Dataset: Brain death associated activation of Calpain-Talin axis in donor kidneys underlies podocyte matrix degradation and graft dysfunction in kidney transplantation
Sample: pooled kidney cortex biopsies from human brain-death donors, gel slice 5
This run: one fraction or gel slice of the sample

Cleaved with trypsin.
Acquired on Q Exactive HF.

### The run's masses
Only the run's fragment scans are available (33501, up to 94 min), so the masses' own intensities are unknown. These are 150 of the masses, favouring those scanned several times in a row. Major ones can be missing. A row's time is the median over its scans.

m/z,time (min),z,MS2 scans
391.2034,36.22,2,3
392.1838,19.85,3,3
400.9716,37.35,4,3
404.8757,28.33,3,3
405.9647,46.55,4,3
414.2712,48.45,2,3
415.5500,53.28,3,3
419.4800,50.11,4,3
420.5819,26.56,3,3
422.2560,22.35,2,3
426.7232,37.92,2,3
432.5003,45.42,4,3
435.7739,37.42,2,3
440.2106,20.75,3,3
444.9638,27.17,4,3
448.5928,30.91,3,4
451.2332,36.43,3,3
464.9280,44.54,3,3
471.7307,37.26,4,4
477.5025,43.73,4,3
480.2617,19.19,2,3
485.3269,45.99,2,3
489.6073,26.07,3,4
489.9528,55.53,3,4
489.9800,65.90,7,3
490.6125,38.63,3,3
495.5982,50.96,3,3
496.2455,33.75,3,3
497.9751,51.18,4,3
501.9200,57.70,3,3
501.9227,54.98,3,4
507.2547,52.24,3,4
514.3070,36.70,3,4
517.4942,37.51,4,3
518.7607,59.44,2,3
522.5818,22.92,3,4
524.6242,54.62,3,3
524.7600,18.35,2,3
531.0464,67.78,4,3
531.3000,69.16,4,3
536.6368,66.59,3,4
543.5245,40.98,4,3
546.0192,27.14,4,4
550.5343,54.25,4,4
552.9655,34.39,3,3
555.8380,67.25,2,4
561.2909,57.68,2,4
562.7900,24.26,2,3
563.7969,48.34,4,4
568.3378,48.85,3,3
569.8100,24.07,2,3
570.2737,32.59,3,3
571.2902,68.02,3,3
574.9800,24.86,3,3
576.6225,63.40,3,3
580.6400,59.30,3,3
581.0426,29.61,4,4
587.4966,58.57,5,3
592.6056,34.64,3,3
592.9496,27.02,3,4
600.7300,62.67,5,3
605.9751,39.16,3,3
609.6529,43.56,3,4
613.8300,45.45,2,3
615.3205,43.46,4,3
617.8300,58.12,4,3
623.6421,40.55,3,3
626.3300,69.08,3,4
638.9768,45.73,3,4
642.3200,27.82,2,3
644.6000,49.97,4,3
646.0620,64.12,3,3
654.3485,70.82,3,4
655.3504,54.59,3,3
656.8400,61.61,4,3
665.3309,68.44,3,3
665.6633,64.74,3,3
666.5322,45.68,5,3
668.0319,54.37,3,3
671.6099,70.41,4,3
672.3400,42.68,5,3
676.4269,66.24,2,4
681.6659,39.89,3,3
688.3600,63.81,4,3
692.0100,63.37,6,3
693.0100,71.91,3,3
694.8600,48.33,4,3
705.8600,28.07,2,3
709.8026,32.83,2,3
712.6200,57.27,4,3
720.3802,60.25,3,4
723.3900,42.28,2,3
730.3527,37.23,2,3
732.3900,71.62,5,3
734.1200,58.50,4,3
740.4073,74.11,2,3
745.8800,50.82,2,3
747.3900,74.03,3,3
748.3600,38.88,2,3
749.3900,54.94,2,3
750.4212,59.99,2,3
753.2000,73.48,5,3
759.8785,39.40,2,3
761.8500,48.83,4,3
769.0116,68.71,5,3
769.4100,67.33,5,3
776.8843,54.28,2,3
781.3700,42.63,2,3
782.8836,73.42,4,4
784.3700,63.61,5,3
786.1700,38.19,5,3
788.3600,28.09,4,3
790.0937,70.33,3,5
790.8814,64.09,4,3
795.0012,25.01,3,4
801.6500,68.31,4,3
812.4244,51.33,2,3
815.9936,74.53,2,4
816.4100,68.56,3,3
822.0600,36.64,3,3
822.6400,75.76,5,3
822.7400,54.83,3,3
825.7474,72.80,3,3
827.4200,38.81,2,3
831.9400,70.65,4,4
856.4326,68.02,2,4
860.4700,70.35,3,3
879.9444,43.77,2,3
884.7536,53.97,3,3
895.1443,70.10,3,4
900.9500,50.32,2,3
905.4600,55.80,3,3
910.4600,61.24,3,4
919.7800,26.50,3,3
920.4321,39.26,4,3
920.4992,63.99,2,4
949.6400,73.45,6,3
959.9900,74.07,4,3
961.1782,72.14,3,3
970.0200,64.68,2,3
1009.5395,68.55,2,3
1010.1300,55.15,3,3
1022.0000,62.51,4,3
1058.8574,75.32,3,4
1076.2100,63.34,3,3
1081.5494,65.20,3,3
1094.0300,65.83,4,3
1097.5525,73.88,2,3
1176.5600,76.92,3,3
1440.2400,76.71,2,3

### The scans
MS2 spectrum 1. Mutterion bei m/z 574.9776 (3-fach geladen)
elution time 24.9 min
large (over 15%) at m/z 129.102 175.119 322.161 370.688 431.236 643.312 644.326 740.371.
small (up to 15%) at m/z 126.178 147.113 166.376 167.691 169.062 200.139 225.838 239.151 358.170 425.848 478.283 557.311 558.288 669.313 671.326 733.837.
Fragment ions: 175.119 -> y1 +R | 431.236 -> y3 +QQ | 643.312 -> y5 +PD | 322.161 -> y5^2 | 740.371 -> y6 +P | 370.688 -> y6^2 | 200.139 -> b2 +AK
What it could be:
  AKIQDKEGIPPDQQR (90%)
Source protein: Ubiquitin-ribosomal protein eL40 fusion protein (UBA52, P62987) (or a close relative)

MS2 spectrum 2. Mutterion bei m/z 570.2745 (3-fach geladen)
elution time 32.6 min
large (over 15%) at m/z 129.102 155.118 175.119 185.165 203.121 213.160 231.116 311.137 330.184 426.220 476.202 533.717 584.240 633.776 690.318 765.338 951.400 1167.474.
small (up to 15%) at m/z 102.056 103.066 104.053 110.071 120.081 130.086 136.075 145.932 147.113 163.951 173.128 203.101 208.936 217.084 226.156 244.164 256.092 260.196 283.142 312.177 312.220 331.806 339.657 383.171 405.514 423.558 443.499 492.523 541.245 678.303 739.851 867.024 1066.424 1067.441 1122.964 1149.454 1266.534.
Fragment ions: 175.119 -> y1 +R | 312.177 -> y2 +H | 426.220 -> y3 +N | 541.245 -> y4 +D | 678.303 -> y5 +H | 339.657 -> y5^2 | 765.338 -> y6 +S | 383.171 -> y6^2 | 951.400 -> y8 +GE | 476.202 -> y8^2 | 1066.424 -> y9 +D | 533.717 -> y9^2 | 1167.474 -> y10 +T | 584.240 -> y10^2 | 1266.534 -> y11 +V | 633.776 -> y11^2 | 690.318 -> y12^2 +I | 739.851 -> y13^2 +V | 231.116 -> b2 +VM | 330.184 -> b3 +V | 1149.454 -> y10-H2O | 203.121 -> a2 | 185.165 -> int(VI-CO) | 213.160 -> int(VI) | 102.056 -> E immonium | 104.053 -> M immonium | 110.071 -> H immonium
What it could be:
  VMVIVTDGESHDNHR (99%)
Source protein: Integrin alpha-1 (ITGA1, P56199)

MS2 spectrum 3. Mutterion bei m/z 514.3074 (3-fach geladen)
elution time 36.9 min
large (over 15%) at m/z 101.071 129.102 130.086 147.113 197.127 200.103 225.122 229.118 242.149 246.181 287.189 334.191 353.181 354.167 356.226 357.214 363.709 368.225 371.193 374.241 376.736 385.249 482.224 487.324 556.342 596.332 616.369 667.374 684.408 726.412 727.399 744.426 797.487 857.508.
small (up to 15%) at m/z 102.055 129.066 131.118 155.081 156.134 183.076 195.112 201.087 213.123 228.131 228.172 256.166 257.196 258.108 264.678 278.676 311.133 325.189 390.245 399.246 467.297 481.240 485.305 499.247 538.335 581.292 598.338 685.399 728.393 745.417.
Fragment ions: 147.113 -> y1 +K | 246.181 -> y2 +V | 374.241 -> y3 +Q | 487.324 -> y4 +L | 616.369 -> y5 +E | 744.426 -> y6 +Q | 857.508 -> y7 +L | 257.196 -> b2 +KK | 129.102 -> b2^2 | 485.305 -> b4 +VE | 556.342 -> b5 +A | 278.676 -> b5^2 | 684.408 -> b6 +Q | 797.487 -> b7 +L | 399.246 -> b7^2 | 130.086 -> y1-NH3 | 228.172 -> y2-H2O | 357.214 -> y3-NH3 | 726.412 -> y6-H2O | 727.399 -> y6-NH3 | 363.709 -> y6-H2O^2 | 467.297 -> b4-H2O | 538.335 -> b5-H2O | 667.374 -> b6-NH3 | 334.191 -> b6-NH3^2 | 390.245 -> b7-H2O^2 | 183.076 -> int(EA-H2O) | 200.103 -> int(AQ) | 201.087 -> int(EA) | 229.118 -> int(VE) | 242.149 -> int(QL) | 258.108 -> int(QE) | 353.181 -> int(LQE-H2O) | 371.193 -> int(LQE) | 499.247 -> int(QLQE) | 101.071 -> Q immonium | 102.055 -> E immonium
What it could be:
  KKVEAQLQELQVK (99%)
Source protein: Myosin-9 (MYH9, P35579)

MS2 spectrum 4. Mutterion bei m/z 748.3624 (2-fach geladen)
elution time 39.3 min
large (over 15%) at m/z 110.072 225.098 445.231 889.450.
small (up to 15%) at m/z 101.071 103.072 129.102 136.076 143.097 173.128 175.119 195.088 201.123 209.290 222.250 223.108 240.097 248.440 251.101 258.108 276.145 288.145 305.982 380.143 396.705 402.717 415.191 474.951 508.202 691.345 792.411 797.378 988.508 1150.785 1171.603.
Fragment ions: 175.119 -> y1 +R | 792.411 -> y7 | 396.705 -> y7^2 | 889.450 -> y8 +P | 445.231 -> y8^2 | 988.508 -> y9 +V | 251.101 -> b2 +SY | 380.143 -> b3 +E | 508.202 -> b4 +Q | 223.108 -> a2 | 240.097 -> int(EQ-H2O) | 258.108 -> int(EQ) | 101.071 -> Q immonium | 136.076 -> Y immonium
What it could be:
  SYEQVPPQGFTSR (99%)
Source protein: Tight junction protein 1 (TJP1, Q07157)

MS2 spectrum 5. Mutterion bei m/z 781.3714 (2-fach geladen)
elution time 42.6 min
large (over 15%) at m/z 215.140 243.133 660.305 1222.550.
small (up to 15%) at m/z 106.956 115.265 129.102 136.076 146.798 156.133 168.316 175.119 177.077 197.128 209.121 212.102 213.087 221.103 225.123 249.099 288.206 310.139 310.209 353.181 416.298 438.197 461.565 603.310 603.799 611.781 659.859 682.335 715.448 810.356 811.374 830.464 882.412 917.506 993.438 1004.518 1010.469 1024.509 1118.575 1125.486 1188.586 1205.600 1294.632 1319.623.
Fragment ions: 175.119 -> y1 +R | 682.335 -> y5 | 811.374 -> y6 +E | 882.412 -> y7 +A | 1010.469 -> y8 +Q | 1125.486 -> y9 +D | 1222.550 -> y10 +P | 611.781 -> y10^2 | 660.305 -> y11^2 +P | 243.133 -> b2 +EL | 993.438 -> y8-NH3 | 225.123 -> b2-H2O | 215.140 -> a2 | 213.087 -> int(PD) | 310.139 -> int(PPD) | 438.197 -> int(PPDQ) | 136.076 -> Y immonium
What it could be:
  ELPPDQAEYC(cam)IAR (99%)
Source protein: Alpha-actinin-4 (ACTN4, O43707) (or a close relative)

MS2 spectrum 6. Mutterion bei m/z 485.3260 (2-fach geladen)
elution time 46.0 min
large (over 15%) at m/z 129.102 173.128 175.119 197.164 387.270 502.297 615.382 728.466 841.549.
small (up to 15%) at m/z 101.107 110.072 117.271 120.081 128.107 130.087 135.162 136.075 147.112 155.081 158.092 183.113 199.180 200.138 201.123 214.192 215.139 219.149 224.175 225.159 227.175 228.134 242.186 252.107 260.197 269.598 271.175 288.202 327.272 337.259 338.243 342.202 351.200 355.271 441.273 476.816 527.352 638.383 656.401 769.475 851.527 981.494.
Fragment ions: 175.119 -> y1 +R | 288.202 -> y2 +I | 387.270 -> y3 +V | 502.297 -> y4 +D | 615.382 -> y5 +I | 728.466 -> y6 +I | 841.549 -> y7 +L | 242.186 -> b2 +KL | 355.271 -> b3 +I | 158.092 -> y1-NH3 | 271.175 -> y2-NH3 | 224.175 -> b2-H2O | 225.159 -> b2-NH3 | 337.259 -> b3-H2O | 338.243 -> b3-NH3 | 101.107 -> a1 | 214.192 -> a2 | 327.272 -> a3 | 476.816 -> precursor-NH3^2 | 199.180 -> int(LI-CO) | 227.175 -> int(LI) | 342.202 -> int(IID) | 441.273 -> int(IIDV)
What it could be:
  KLIIDVIR (99%)
Source protein: Ras GTPase-activating-like protein IQGAP2 (IQGAP2, Q13576)

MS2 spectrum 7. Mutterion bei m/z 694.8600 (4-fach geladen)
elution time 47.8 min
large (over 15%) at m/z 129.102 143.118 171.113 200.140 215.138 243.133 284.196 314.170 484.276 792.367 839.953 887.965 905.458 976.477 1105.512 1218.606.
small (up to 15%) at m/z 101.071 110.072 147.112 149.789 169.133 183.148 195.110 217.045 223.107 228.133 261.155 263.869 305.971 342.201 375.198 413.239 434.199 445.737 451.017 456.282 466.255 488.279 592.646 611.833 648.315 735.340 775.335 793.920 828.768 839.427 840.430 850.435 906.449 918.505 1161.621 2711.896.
Fragment ions: 147.112 -> y1 +K | 261.155 -> y2 +N | 375.198 -> y3 +N | 488.279 -> y4 +L | 648.315 -> y5 +C(cam) | 735.340 -> y6 +S | 792.367 -> y7 +G | 905.458 -> y8 +L | 976.477 -> y9 +A | 1105.512 -> y10 +E | 1218.606 -> y11 +L | 171.113 -> b2 +GL | 413.239 -> b4 +EL | 129.102 -> y1-H2O | 775.335 -> y7-NH3 | 143.118 -> a2 | 200.140 -> int(LN-CO) | 215.138 -> int(LE-CO) | 228.133 -> int(LN) | 243.133 -> int(LE) | 284.196 -> int(AVL) | 314.170 -> int(LEA) | 342.201 -> int(VLE)
What it could be:
  GLELIASENFASRAVLEALGSC(cam)LNNK (95%)
Source protein: Serine hydroxymethyltransferase, cytosolic (SHMT1, P34896)

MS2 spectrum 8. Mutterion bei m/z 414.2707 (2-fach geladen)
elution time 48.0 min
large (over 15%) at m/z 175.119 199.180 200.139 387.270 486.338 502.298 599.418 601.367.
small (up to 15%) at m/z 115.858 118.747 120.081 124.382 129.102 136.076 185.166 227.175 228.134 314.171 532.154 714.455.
Fragment ions: 175.119 -> y1 +R | 387.270 -> y3 +VI | 502.298 -> y4 +D | 601.367 -> y5 +V | 714.455 -> y6 +I | 227.175 -> b2 +LI | 199.180 -> a2 | 314.171 -> int(VDV)
What it could be:
  LIVDVIR (98%)
Source protein: Ras GTPase-activating-like protein IQGAP1 (IQGAP1, P46940)

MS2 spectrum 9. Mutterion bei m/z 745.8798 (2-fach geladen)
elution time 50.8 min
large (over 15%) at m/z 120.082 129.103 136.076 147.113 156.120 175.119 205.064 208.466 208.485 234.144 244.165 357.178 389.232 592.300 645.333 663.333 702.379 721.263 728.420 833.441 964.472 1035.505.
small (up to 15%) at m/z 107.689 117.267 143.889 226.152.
Fragment ions: 147.113 -> y1 +K | 234.144 -> y2 +S | 592.300 -> y6 | 663.333 -> y7 +A | 833.441 -> y9 +GI | 964.472 -> y10 +M | 1035.505 -> y11 +A | 357.178 -> b4 | 129.103 -> y1-H2O | 645.333 -> y7-H2O
What it could be:
  ADIGVAMGIAGSDVSK (99%)
Source protein: Sodium/potassium-transporting ATPase subunit alpha-1 (ATP1A1, P05023) (or a close relative)

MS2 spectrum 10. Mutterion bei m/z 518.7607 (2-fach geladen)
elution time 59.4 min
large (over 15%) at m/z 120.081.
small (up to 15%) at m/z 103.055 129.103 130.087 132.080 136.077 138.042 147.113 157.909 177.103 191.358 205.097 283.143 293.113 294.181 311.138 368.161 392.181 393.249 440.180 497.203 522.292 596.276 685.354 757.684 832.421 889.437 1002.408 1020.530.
Fragment ions: 147.113 -> y1 +K | 294.181 -> y2 +F | 393.249 -> y3 +V | 522.292 -> y4 +E | 685.354 -> y5 +Y | 832.421 -> y6 +F | 889.437 -> y7 +G | 205.097 -> b2 +FG | 129.103 -> y1-H2O | 130.087 -> y1-NH3 | 177.103 -> a2 | 283.143 -> int(FY-CO) | 293.113 -> int(YE) | 311.138 -> int(FY) | 368.161 -> int(GFY) | 392.181 -> int(YEV) | 440.180 -> int(FYE) | 497.203 -> int(GFYE) | 120.081 -> F immonium | 136.077 -> Y immonium
What it could be:
  FGFYEVFK (99%)
Source protein: Solute carrier family 25 member 3 (SLC25A3, Q00325)

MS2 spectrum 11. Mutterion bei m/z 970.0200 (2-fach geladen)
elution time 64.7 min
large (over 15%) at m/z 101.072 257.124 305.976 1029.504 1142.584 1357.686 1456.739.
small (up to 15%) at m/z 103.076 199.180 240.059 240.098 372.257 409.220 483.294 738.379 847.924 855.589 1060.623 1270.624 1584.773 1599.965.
Fragment ions: 409.220 -> y3 +FSR | 738.379 -> y6 +SIE | 1029.504 -> y8 +YQ | 1142.584 -> y9 +I | 1270.624 -> y10 +Q | 1357.686 -> y11 +S | 1456.739 -> y12 +V | 1584.773 -> y13 +Q | 483.294 -> b4 | 847.924 -> y14-H2O^2 | 199.180 -> a2 | 257.124 -> int(QQ) | 101.072 -> Q immonium
What it could be:
  LLQQVSQIYQSIEFSR (99%)
Source protein: Eukaryotic translation initiation factor 3 subunit A (EIF3A, Q14152)

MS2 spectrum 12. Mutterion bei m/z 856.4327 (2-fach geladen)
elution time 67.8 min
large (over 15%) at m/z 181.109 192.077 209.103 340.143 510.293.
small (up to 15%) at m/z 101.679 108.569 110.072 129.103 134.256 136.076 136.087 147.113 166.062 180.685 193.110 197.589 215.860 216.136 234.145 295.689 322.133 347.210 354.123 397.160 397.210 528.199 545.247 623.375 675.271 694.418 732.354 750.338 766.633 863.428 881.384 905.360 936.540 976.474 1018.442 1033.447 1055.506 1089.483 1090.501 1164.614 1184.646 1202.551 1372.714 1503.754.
Fragment ions: 147.113 -> y1 +K | 234.145 -> y2 +S | 397.210 -> y3 +Y | 510.293 -> y4 +L | 623.375 -> y5 +I | 694.418 -> y6 +A | 936.540 -> y8 +EL | 1184.646 -> y10 +FT | 1372.714 -> y12 +GM | 1503.754 -> y13 +M | 209.103 -> b2 +AH | 340.143 -> b3 +M | 397.160 -> b4 +G | 528.199 -> b5 +M | 675.271 -> b6 +F | 905.360 -> b8 +TE | 1018.442 -> b9 +L | 1089.483 -> b10 +A | 545.247 -> b10^2 | 1202.551 -> b11 +I | 129.103 -> y1-H2O | 216.136 -> y2-H2O | 322.133 -> b3-H2O | 181.109 -> a2 | 110.072 -> H immonium | 136.076 -> Y immonium
What it could be:
  AHMGMFTELAILYSK (99%)
Source protein: Clathrin heavy chain 1 (CLTC, Q00610) (or a close relative)

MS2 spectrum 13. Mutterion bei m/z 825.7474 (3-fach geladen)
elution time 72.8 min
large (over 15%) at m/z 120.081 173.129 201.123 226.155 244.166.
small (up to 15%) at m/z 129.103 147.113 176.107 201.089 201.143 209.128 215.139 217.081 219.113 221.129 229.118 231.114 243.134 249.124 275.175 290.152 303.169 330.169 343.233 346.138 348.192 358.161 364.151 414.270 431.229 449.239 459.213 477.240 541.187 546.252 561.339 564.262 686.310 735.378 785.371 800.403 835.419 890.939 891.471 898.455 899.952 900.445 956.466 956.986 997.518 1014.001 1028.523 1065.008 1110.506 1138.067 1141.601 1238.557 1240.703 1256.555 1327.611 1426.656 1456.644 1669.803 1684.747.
Fragment ions: 147.113 -> y1 +K | 244.166 -> y2 +P | 343.233 -> y3 +V | 414.270 -> y4 +A | 561.339 -> y5 +F | 891.471 -> y8 +C(cam)VA | 1028.523 -> y9 +H | 1141.601 -> y10 +L | 1240.703 -> y11 +V | 735.378 -> y13^2 +ND | 835.419 -> y15^2 +AE | 899.952 -> y16^2 +E | 956.466 -> y17^2 +L | 1014.001 -> y18^2 +D | 1138.067 -> y20^2 +FT | 201.123 -> b2 +SL | 348.192 -> b3 +F | 449.239 -> b4 +T | 564.262 -> b5 +D | 129.103 -> y1-H2O | 226.155 -> y2-H2O | 890.939 -> y16-H2O^2 | 431.229 -> b4-H2O | 546.252 -> b5-H2O | 173.129 -> a2 | 201.089 -> int(EA) | 215.139 -> int(LE-CO) | 217.081 -> int(TD) | 219.113 -> int(AF) | 221.129 -> int(FT-CO) | 229.118 -> int(DL) | 231.114 -> int(FT-H2O) | 243.134 -> int(LE) | 249.124 -> int(FT) | 290.152 -> int(AFA) | 346.138 -> int(FTD-H2O) | 358.161 -> int(DLE) | 364.151 -> int(FTD) | 120.081 -> F immonium
What it could be:
  SLFTDLEAENDVLHC(cam)VAFAVPK (99%)
Source protein: Alpha-2-macroglobulin (A2M, P01023)

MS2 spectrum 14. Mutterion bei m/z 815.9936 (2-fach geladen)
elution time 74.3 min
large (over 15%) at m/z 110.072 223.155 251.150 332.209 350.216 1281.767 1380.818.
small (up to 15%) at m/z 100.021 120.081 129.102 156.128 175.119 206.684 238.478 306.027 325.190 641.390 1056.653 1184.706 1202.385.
Fragment ions: 175.119 -> y1 +R | 1056.653 -> y9 | 1184.706 -> y11 +GA | 1281.767 -> y12 +P | 641.390 -> y12^2 | 1380.818 -> y13 +V | 251.150 -> b2 +HL | 350.216 -> b3 +V | 332.209 -> b3-H2O | 223.155 -> a2 | 110.072 -> H immonium | 120.081 -> F immonium
What it could be:
  HLVPGAPFLLQALVR (90%)
Source protein: Complement C4-A (C4A, P0C0L4) (or a close relative)

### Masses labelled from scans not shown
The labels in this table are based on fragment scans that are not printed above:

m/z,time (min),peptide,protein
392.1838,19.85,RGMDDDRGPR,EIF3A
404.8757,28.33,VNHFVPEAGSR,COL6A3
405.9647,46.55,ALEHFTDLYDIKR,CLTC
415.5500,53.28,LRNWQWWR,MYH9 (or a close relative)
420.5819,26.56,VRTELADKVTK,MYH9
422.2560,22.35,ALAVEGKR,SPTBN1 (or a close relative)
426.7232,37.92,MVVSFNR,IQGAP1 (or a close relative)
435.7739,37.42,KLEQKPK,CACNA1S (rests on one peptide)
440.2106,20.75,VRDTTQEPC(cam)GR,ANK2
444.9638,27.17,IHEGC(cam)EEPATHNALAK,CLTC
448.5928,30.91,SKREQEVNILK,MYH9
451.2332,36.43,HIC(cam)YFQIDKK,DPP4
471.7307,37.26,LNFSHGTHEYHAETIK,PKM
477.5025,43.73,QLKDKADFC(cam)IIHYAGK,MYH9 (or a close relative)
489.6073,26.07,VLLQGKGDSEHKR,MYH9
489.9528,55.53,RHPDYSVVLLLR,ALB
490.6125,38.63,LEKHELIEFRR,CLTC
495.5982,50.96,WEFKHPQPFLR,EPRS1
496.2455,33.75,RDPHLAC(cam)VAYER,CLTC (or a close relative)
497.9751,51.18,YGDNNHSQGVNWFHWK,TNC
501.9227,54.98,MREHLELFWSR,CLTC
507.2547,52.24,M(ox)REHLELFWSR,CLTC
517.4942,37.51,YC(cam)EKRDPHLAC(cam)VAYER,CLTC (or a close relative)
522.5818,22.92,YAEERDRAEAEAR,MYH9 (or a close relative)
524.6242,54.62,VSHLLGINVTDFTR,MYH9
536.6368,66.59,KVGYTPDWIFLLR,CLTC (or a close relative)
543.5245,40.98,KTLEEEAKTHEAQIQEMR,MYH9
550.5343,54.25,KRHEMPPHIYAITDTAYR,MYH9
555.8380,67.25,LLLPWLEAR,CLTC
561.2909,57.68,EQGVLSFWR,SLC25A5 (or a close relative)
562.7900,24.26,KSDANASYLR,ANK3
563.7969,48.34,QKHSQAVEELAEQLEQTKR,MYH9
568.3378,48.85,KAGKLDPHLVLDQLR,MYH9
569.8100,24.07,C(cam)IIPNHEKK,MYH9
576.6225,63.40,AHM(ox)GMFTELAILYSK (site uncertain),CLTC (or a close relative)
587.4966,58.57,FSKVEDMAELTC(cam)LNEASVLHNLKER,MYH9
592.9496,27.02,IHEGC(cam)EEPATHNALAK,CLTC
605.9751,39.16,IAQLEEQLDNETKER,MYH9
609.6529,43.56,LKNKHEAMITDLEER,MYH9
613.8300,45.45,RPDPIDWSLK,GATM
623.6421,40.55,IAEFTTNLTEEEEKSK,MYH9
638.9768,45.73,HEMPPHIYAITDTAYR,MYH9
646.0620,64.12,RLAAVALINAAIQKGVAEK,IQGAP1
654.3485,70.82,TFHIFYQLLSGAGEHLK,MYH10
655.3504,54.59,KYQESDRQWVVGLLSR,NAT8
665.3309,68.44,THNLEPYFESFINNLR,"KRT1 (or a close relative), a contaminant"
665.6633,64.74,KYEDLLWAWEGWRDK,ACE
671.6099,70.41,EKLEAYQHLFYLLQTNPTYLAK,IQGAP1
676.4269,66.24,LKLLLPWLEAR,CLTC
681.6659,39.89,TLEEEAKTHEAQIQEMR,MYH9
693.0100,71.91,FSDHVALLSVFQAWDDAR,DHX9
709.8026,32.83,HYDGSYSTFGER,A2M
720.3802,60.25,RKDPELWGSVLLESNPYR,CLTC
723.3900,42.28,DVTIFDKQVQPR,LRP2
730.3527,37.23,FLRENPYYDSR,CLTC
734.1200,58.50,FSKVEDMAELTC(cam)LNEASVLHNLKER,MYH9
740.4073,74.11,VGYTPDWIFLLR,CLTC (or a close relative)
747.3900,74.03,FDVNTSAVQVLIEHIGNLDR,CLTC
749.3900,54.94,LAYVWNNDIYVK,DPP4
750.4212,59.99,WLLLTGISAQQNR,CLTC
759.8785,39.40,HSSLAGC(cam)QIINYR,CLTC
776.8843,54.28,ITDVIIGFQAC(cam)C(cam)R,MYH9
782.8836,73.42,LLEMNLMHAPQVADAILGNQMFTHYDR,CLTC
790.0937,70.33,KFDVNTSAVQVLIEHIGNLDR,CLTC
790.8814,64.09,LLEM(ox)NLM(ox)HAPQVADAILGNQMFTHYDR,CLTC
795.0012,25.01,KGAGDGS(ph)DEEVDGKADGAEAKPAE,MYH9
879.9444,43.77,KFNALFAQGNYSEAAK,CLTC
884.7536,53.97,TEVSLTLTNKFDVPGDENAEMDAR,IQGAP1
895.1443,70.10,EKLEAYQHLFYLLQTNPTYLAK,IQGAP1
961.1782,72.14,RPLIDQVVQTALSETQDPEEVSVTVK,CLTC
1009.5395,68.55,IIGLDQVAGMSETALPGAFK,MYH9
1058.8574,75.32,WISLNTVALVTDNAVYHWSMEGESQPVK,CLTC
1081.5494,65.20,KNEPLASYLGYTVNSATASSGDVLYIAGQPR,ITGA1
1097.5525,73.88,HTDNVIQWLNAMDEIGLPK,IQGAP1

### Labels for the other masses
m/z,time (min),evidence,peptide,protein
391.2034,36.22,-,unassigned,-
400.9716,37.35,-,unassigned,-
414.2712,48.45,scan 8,LIVDVIR,IQGAP1
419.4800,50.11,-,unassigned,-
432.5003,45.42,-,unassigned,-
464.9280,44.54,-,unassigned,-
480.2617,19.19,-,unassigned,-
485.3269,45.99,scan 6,KLIIDVIR,IQGAP2
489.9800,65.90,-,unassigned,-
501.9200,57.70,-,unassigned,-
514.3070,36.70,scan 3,KKVEAQLQELQVK,MYH9
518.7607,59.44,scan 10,FGFYEVFK,SLC25A3
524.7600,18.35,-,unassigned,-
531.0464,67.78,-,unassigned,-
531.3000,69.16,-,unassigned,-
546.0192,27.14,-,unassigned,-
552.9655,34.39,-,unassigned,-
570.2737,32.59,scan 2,VMVIVTDGESHDNHR,ITGA1
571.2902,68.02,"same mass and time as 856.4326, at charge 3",AHMGMFTELAILYSK,CLTC (or a close relative)
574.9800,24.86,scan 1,AKIQDKEGIPPDQQR,UBA52 (or a close relative)
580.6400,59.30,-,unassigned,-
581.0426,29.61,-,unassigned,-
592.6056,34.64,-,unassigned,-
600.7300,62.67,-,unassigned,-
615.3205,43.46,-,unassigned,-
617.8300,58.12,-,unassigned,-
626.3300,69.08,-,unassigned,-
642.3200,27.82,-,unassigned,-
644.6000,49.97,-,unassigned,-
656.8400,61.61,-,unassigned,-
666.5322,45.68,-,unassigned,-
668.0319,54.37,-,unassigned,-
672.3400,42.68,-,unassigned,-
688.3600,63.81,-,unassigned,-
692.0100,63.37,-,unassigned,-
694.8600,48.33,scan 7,GLELIASENFASRAVLEALGSC(cam)LNNK,SHMT1
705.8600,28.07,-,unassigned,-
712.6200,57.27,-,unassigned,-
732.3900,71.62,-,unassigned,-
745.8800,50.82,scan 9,ADIGVAMGIAGSDVSK,ATP1A1 (or a close relative)
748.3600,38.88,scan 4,SYEQVPPQGFTSR,TJP1
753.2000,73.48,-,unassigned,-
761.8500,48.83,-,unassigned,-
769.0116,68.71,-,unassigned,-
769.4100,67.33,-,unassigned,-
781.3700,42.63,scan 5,ELPPDQAEYC(cam)IAR,ACTN4 (or a close relative)
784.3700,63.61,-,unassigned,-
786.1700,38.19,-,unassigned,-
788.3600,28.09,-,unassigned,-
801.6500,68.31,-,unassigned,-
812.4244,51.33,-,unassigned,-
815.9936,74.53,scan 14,HLVPGAPFLLQALVR,C4A (or a close relative)
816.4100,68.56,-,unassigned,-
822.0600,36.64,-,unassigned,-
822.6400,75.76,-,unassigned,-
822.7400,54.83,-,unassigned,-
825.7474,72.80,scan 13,SLFTDLEAENDVLHC(cam)VAFAVPK,A2M
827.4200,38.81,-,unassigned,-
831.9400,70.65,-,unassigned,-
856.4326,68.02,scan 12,AHMGMFTELAILYSK,CLTC (or a close relative)
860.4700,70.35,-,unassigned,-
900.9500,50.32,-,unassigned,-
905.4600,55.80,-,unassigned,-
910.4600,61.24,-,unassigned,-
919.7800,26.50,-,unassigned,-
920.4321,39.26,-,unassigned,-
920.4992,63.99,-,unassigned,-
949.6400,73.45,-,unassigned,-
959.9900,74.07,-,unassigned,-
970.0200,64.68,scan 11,LLQQVSQIYQSIEFSR,EIF3A
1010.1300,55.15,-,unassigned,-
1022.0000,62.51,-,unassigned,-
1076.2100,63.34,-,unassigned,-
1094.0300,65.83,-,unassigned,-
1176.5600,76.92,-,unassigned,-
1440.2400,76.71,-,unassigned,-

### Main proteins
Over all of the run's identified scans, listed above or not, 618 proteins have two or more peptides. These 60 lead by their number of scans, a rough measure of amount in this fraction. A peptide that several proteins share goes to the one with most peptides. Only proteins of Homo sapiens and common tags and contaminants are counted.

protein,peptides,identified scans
"Myosin-9 (MYH9, P35579)",230,483
"Clathrin heavy chain 1 (CLTC, Q00610)",131,374
"Ras GTPase-activating-like protein IQGAP1 (IQGAP1, P46940)",118,186
"Collagen alpha-3(VI) chain (COL6A3, P12111)",95,148
"Myosin-10 (MYH10, P35580)",103,134
"Bifunctional glutamate/proline--tRNA ligase (EPRS1, P07814)",86,110
"Talin-1 (TLN1, Q9Y490)",93,107
"Ras GTPase-activating-like protein IQGAP2 (IQGAP2, Q13576)",85,107
"Myosin-11 (MYH11, P35749)",83,102
"Cytoplasmic dynein 1 heavy chain 1 (DYNC1H1, Q14204)",92,98
"Filamin-A (FLNA, P21333)",78,97
"Tensin-1 (TNS1, Q9HBL0)",61,90
"Eukaryotic translation initiation factor 3 subunit A (EIF3A, Q14152)",73,89
"Spectrin beta chain, non-erythrocytic 1 (SPTBN1, Q01082)",73,84
"Periplakin (PPL, O60437)",72,83
"Alpha-2-macroglobulin (A2M, P01023)",57,75
"Sodium/potassium-transporting ATPase subunit alpha-1 (ATP1A1, P05023)",50,74
"Tenascin (TNC, P24821)",53,71
"NAD(P) transhydrogenase, mitochondrial (NNT, Q13423)",51,71
"Basement membrane-specific heparan sulfate proteoglycan core protein (HSPG2, P98160)",57,67
"Collagen alpha-1(XIV) chain (COL14A1, Q05707)",53,67
"Ankyrin-3 (ANK3, Q12955)",54,63
"Microtubule-associated protein 4 (MAP4, P27816)",49,63
"Eukaryotic translation initiation factor 4 gamma 1 (EIF4G1, Q04637)",49,62
"Plectin (PLEC, Q15149)",59,61
"von Willebrand factor A domain-containing protein 8 (VWA8, A3KMH1)",57,61
"Complement C4-A (C4A, P0C0L4) (or a close relative)",48,58
"Integrin alpha-1 (ITGA1, P56199)",38,58
"UDP-glucose:glycoprotein glucosyltransferase 1 (UGGT1, Q9NYU2)",52,56
"Early endosome antigen 1 (EEA1, Q15075)",51,55
"Glycogen debranching enzyme (AGL, P35573)",49,55
"DNA-dependent protein kinase catalytic subunit (PRKDC, P78527)",53,54
"Spectrin alpha chain, non-erythrocytic 1 (SPTAN1, Q13813)",47,53
"ADP/ATP translocase 2 (SLC25A5, P05141)",30,53
"Laminin subunit gamma-1 (LAMC1, P11047)",44,52
"Dipeptidyl peptidase 4 (DPP4, P27487)",36,51
"Laminin subunit beta-1 (LAMB1, P07942)",38,48
"Angiotensin-converting enzyme (ACE, P12821)",37,45
"Filamin-B (FLNB, O75369)",38,41
"Ankyrin-2 (ANK2, Q01484)",38,41
"Tight junction protein 1 (TJP1, Q07157)",34,41
"Solute carrier family 25 member 3 (SLC25A3, Q00325)",20,41
"Proteasome adapter and scaffold protein ECM29 (ECPAS, Q5VYK3)",37,40
"Brefeldin A-inhibited guanine nucleotide-exchange protein 2 (ARFGEF2, Q9Y6D5)",35,40
"Serine/threonine-protein kinase MRCK beta (CDC42BPB, Q9Y5S2)",35,40
"STE20-like serine/threonine-protein kinase (SLK, Q9H2G2)",32,40
"Tyrosine-protein phosphatase non-receptor type 23 (PTPN23, Q9H3S7)",34,39
"Nucleophosmin (NPM1, P06748)",24,38
"Myoferlin (MYOF, Q9NZM1)",35,37
"Ribosome-binding protein 1 (RRBP1, Q9P2E9)",34,37
"Keratin, type II cytoskeletal 1 (KRT1, P04264), a common contaminant",30,37
"Complement C3 (C3, P01024)",34,36
"Coatomer subunit alpha (COPA, P53621)",33,36
"Solute carrier family 12 member 1 (SLC12A1, Q13621)",26,36
"Neuroblast differentiation-associated protein AHNAK (AHNAK, Q09666)",34,35
"Kinesin-like protein KIF13B (KIF13B, Q9NQT8)",33,35
"Laminin subunit beta-2 (LAMB2, P55268)",34,34
"Protein mono-ADP-ribosyltransferase PARP4 (PARP4, Q9UKK3)",31,33
"Prelamin-A/C (LMNA, P02545)",27,33
"Albumin (ALB, P02768)",25,33